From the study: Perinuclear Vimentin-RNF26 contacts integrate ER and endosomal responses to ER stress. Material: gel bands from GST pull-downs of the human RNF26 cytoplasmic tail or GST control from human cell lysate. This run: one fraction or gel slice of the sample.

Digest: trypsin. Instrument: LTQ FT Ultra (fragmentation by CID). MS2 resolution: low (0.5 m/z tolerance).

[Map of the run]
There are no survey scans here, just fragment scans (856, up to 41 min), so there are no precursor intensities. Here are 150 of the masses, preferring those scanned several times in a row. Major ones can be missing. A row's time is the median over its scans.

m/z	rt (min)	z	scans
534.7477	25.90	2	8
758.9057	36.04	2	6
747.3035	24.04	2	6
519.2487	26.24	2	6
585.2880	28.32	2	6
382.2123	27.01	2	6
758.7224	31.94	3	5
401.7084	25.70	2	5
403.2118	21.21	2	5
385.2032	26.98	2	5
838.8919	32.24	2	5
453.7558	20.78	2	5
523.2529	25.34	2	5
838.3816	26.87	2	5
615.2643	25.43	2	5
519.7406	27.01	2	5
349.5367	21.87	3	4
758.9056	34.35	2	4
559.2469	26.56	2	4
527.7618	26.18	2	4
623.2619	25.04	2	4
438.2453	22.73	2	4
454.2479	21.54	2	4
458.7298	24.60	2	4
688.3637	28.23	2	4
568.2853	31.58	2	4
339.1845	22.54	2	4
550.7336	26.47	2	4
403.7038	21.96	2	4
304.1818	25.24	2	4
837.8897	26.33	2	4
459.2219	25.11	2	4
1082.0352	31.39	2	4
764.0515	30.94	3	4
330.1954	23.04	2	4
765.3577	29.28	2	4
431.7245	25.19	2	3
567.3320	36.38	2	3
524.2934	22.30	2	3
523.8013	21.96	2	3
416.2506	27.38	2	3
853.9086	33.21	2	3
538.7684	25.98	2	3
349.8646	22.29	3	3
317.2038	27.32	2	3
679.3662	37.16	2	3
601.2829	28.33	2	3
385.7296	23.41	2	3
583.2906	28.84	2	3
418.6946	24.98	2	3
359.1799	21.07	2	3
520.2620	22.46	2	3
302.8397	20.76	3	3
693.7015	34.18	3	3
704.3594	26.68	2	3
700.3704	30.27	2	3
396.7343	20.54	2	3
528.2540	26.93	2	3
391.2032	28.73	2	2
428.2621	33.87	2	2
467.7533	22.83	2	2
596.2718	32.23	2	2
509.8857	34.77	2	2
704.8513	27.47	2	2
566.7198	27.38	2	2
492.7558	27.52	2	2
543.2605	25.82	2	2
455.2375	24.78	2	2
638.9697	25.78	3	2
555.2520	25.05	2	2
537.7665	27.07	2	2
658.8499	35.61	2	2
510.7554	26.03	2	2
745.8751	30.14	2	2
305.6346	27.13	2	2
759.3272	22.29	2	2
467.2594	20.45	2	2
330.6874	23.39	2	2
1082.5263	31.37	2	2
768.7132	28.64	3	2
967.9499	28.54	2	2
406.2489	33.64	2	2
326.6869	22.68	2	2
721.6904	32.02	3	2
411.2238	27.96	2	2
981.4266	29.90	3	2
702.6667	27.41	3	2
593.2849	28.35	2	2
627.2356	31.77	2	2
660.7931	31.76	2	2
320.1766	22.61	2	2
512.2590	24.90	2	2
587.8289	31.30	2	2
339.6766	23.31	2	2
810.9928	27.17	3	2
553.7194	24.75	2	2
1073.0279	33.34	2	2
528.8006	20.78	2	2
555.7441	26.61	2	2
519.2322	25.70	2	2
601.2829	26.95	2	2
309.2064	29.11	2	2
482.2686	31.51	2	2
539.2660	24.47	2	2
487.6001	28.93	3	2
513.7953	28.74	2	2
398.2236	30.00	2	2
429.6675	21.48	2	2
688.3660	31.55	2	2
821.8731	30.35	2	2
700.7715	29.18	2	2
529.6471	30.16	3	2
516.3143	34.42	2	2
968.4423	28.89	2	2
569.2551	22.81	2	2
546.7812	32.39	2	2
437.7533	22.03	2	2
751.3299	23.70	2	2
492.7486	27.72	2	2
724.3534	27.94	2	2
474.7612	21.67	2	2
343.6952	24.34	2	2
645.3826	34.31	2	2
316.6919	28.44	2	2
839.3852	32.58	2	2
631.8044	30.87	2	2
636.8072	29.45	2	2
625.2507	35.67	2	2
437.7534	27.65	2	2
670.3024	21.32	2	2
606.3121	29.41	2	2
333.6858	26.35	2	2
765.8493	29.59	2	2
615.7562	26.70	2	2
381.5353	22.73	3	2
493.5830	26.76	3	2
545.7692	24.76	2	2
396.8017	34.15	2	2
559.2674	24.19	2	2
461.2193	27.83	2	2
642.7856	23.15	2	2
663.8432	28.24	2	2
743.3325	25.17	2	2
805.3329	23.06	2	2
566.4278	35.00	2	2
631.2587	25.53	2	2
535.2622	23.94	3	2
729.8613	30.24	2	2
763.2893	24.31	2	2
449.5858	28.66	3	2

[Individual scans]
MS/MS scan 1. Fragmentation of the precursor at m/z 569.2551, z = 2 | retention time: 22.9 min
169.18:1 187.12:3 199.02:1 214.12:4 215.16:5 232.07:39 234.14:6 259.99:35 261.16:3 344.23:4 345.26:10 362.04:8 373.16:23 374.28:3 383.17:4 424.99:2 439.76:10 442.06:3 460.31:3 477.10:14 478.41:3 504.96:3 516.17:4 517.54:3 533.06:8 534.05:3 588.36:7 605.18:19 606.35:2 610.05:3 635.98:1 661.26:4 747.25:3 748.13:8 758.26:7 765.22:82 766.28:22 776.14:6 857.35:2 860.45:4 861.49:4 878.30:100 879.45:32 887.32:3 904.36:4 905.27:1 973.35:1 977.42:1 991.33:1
Assignments: y2 (234.14), y3 (362.04), y4 (477.10), y5 (605.18), y6 (765.22), y6 2+ (383.17), y7 (878.30), y7 2+ (439.76), b2 (259.99), b3 (373.16), b4 (533.06), b5 (661.26), b6 (776.14), b7 (904.36), b8 (991.33), y3-H2O (344.23), y6-H2O (747.25), b6-H2O (758.26), b7-NH3 (887.32), b8-H2O (973.35), a2 (232.07), a3 or y3-NH3 (345.26), b3 isotope (374.28), b4 isotope (534.05), y5 isotope (606.35), y6 isotope (766.28), y7 isotope (879.45), b7 isotope (905.27)
Hits:
1. C(+57.02)VIC(+57.02)QDQSK	high, 99%
Protein: E3 ubiquitin-protein ligase RNF26 (RNF26, Q9BY78)

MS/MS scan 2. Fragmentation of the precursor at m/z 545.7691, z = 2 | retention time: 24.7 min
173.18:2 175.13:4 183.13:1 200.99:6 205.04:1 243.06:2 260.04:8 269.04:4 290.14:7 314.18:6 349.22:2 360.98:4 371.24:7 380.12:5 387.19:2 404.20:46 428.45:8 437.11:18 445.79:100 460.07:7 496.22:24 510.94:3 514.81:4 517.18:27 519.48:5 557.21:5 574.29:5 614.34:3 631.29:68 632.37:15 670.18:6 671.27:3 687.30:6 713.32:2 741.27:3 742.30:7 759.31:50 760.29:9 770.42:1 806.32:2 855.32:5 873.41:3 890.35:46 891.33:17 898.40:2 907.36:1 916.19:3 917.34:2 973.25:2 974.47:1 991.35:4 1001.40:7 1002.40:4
Assignments: y1 (175.13), y2 (290.14), y3 (404.20), y4 (517.18), y5 (631.29), y6 (759.31), y6 2+ (380.12), y7 (890.35), y7 2+ (445.79), y8 (991.35), y8 2+ (496.22), b2 (200.99), b4 (460.07), b5 (574.29), b6 (687.30), y3-NH3 (387.19), y6-H2O (741.27), y6-NH3 (742.30), y7-NH3 (873.41), b2-H2O (183.13), b3-H2O (314.18), b5-NH3 (557.21), b6-NH3 (670.18), b8-H2O (898.40), a2 (173.18), y7-H2O 2+ or y7-NH3 2+ (437.11), y5 isotope (632.37), b6-NH3 isotope (671.27), y6 isotope (760.29), y7 isotope (891.33)
Hits:
1. VTMQNLNDR	high, 99%
Protein: Keratin, type I cytoskeletal 10 (KRT10, P13645) (or a close relative), a common contaminant

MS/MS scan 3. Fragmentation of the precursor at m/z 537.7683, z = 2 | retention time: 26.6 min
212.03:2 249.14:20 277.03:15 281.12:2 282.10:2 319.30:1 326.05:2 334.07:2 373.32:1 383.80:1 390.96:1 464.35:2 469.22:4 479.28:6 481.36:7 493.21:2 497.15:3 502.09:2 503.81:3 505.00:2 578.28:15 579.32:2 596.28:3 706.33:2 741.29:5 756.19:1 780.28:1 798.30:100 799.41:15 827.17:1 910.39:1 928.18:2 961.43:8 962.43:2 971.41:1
Assignments: y5 (578.28), y6 (741.29), y7 (798.30), y8 (961.43), y8 2+ (481.36), b2 (277.03), b3 (334.07), b4 (497.15), b5 (596.28), a2 (249.14), a4 (469.22), y5 isotope (579.32), y7 isotope (799.41), y8 isotope (962.43)
Hits:
1. IYGYVC(+57.02)ATK	high, 99%
Protein: Ubiquitin carboxyl-terminal hydrolase CYLD (CYLD, Q9NQC7)

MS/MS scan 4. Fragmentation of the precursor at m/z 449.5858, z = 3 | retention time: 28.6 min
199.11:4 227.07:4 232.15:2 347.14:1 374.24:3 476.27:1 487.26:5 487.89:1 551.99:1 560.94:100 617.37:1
Assignments: y2 (232.15), y3 (347.14), y9 2+ (487.26), y10 2+ (560.94), b2 (227.07), b3 (374.24), a2 (199.11)
Hits:
1. LIFAGKQLEDGR	high, 99%
Protein: Ubiquitin-ribosomal protein eL40 fusion protein (UBA52, P62987) (or a close relative)

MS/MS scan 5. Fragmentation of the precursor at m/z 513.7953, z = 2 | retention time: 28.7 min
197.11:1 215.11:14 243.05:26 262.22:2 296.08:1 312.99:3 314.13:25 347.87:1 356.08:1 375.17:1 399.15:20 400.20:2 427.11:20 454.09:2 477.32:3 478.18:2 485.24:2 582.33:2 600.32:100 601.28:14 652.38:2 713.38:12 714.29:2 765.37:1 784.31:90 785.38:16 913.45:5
Assignments: y2 (262.22), y3 (375.17), y5 (600.32), y6 (713.38), y7 (784.31), y8 (913.45), b2 (243.05), b3 (314.13), b4 (427.11), b6 (652.38), b7 (765.37), y4-H2O (485.24), b3-H2O (296.08), a2 (215.11), a4 (399.15), y5 isotope (601.28), y6 isotope (714.29), y7 isotope (785.38)
Hits:
1. IEAIPQIDK	high, 99%
Protein: Glutathione S-transferase class-mu 26 kDa isozyme (P08515, Schistosoma japonicum)

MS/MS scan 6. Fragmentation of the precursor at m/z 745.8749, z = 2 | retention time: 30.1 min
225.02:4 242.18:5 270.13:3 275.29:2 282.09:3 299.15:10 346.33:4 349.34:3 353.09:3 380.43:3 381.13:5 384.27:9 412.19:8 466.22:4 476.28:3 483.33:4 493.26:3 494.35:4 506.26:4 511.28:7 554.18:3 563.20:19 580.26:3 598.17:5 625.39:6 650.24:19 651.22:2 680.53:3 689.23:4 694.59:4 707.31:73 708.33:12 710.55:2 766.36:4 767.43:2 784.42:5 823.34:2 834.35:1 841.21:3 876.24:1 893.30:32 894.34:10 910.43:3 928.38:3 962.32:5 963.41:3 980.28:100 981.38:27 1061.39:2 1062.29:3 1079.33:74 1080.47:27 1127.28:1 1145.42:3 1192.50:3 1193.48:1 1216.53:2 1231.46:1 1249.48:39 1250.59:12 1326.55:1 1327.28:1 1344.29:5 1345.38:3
Assignments: y4 (506.26), y5 (563.20), y6 (650.24), y7 (707.31), y8 (893.30), y9 (980.28), y10 (1079.33), y11 (1192.50), y12 (1249.48), y12 2+ (625.39), b2 (242.18), b3 (299.15), b4 (412.19), b5 (511.28), b6 (598.17), b7 (784.42), b9 (928.38), b11 (1145.42), b12 (1216.53), y9-H2O (962.32), y10-H2O (1061.39), b2-NH3 (225.02), b3-NH3 (282.09), b5-H2O (493.26), b5-NH3 (494.35), b6-H2O (580.26), b7-H2O (766.36), b8-H2O (823.34), b9-H2O (910.43), b13-H2O (1326.55), a4 (384.27), a5 (483.33), y6 isotope (651.22), y7 isotope (708.33), y8 isotope (894.34), y9 isotope (981.38), y10 isotope (1080.47), y11 isotope (1193.48), y12 isotope (1250.59)
Hits:
1. LQGIVSWGSGC(+57.02)AQK	high, 99%
Protein: Serine protease 1 (PRSS1, P00760, Bos taurus), a common contaminant

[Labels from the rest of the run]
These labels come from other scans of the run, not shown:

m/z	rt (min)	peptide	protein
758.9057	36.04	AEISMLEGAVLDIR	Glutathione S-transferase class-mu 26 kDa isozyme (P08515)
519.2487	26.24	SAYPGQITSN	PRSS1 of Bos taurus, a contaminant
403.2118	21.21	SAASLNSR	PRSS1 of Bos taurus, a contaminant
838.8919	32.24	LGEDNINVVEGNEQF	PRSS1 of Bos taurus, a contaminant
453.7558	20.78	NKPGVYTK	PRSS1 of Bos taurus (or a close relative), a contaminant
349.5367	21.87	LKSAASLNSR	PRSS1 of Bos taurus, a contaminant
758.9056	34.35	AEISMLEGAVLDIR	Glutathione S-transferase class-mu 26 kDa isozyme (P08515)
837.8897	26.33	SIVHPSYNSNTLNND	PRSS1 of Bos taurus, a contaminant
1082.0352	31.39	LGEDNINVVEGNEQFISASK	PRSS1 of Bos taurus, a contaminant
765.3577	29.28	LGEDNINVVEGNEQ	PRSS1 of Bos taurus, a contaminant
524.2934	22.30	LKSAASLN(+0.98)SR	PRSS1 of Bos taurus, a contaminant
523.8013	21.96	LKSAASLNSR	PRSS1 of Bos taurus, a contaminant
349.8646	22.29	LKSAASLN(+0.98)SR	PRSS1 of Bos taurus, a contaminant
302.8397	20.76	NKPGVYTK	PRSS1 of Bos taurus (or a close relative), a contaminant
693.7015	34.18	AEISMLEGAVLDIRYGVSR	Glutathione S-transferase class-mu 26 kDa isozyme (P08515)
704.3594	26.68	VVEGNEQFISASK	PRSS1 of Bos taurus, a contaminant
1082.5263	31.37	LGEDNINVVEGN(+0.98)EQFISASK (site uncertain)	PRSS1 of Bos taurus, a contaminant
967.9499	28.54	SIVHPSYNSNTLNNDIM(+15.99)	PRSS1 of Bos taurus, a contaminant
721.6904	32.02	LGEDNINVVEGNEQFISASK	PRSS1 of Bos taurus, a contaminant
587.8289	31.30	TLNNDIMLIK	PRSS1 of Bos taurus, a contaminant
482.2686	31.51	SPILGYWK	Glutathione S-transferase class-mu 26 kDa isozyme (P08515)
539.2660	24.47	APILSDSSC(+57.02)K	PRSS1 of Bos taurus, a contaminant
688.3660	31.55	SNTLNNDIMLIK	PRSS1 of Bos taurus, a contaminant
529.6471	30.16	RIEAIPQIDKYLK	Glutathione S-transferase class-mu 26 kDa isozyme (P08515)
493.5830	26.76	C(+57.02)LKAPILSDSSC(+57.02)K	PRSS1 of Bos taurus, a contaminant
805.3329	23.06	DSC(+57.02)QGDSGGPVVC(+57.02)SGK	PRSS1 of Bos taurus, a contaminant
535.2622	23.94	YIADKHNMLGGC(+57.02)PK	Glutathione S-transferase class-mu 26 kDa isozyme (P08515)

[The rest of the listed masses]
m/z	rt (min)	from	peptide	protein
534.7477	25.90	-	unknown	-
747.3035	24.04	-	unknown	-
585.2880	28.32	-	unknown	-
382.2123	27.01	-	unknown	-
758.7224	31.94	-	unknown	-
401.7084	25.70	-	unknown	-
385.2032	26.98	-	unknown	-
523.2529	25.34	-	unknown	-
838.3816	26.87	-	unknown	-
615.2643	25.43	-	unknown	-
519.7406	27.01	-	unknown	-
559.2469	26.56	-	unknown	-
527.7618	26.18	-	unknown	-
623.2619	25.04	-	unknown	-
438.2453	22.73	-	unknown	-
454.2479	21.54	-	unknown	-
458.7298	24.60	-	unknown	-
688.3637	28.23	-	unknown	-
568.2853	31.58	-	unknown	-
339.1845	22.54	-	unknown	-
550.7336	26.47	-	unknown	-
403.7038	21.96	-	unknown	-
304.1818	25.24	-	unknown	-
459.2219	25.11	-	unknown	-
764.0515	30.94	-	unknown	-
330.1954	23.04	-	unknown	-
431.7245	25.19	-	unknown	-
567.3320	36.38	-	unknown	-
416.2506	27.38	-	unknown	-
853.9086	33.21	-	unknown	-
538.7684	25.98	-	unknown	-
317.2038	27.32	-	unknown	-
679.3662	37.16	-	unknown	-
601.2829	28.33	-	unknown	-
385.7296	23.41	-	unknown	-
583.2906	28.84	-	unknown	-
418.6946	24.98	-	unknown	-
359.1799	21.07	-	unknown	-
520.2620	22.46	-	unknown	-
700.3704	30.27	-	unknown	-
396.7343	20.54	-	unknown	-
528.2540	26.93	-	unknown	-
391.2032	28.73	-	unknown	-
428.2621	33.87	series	likely an ethoxylated polymer, in a series 44.026 Da apart in neutral mass	-
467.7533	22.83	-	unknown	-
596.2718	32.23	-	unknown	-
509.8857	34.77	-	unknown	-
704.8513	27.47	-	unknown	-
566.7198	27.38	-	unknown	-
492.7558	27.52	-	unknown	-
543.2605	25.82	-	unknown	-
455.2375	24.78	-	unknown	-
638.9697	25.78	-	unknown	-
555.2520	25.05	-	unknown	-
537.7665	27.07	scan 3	IYGYVC(+57.02)ATK	CYLD
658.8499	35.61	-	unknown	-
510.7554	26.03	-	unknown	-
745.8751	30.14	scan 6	LQGIVSWGSGC(+57.02)AQK	PRSS1 of Bos taurus, a contaminant
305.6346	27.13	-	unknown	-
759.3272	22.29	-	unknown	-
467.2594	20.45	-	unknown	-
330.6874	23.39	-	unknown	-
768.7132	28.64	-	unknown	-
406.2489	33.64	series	likely an ethoxylated polymer, in a series 44.026 Da apart in neutral mass	-
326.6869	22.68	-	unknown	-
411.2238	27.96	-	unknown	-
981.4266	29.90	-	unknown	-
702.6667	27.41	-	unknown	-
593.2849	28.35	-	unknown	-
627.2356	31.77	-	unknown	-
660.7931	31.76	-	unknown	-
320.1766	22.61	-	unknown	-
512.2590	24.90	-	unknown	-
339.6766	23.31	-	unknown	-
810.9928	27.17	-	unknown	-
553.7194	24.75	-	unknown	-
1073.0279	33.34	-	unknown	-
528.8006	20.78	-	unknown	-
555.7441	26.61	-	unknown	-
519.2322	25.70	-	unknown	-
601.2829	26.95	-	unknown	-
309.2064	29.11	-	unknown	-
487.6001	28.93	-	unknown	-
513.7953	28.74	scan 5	IEAIPQIDK	Glutathione S-transferase class-mu 26 kDa isozyme (P08515)
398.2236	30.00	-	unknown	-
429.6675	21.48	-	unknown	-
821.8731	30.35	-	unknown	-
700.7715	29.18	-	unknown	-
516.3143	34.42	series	likely an ethoxylated polymer, in a series 44.026 Da apart in neutral mass	-
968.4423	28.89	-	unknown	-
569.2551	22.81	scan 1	C(+57.02)VIC(+57.02)QDQSK	RNF26
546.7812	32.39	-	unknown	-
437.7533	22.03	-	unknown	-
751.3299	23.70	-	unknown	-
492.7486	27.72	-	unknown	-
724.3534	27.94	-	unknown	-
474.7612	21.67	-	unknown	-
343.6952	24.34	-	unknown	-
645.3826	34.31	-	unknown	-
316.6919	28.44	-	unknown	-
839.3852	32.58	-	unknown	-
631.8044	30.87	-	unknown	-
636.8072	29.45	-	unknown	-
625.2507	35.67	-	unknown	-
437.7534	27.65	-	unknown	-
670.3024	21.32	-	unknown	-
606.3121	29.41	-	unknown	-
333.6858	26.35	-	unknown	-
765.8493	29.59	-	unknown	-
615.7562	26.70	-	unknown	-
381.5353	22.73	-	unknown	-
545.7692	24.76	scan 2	VTMQNLNDR	KRT10 (or a close relative), a contaminant
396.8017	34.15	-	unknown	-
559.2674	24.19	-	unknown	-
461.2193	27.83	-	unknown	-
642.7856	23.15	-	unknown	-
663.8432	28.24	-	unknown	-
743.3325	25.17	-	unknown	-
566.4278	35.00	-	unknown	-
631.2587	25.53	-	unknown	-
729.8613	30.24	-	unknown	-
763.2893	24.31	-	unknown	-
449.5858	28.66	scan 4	LIFAGKQLEDGR	UBA52 (or a close relative)

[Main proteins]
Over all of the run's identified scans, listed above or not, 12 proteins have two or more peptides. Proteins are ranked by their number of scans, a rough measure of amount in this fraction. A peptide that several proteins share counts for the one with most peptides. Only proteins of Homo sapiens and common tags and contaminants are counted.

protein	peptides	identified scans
Serine protease 1 (PRSS1, P00760, Bos taurus), a common contaminant	26	93
Glutathione S-transferase class-mu 26 kDa isozyme (P08515, Schistosoma japonicum)	14	33
Ubiquitin-ribosomal protein eL40 fusion protein (UBA52, P62987) (or a close relative)	6	22
E3 ubiquitin-protein ligase RNF26 (RNF26, Q9BY78)	14	20
Keratin, type II cytoskeletal 1 (KRT1, P04264), a common contaminant	9	11
Keratin, type I cytoskeletal 10 (KRT10, P13645), a common contaminant	6	7
Keratin, type II cytoskeletal 2 epidermal (KRT2, P35908), a common contaminant	5	5
Ubiquitin carboxyl-terminal hydrolase CYLD (CYLD, Q9NQC7)	4	4
Keratin, type I cytoskeletal 9 (KRT9, P35527), a common contaminant	3	3
E3 ubiquitin-protein ligase RNF31 (RNF31, Q96EP0)	3	3
Catenin delta-1 (CTNND1, O60716)	2	2
Glutathione S-transferase P (GSTP1, P09211)	2	2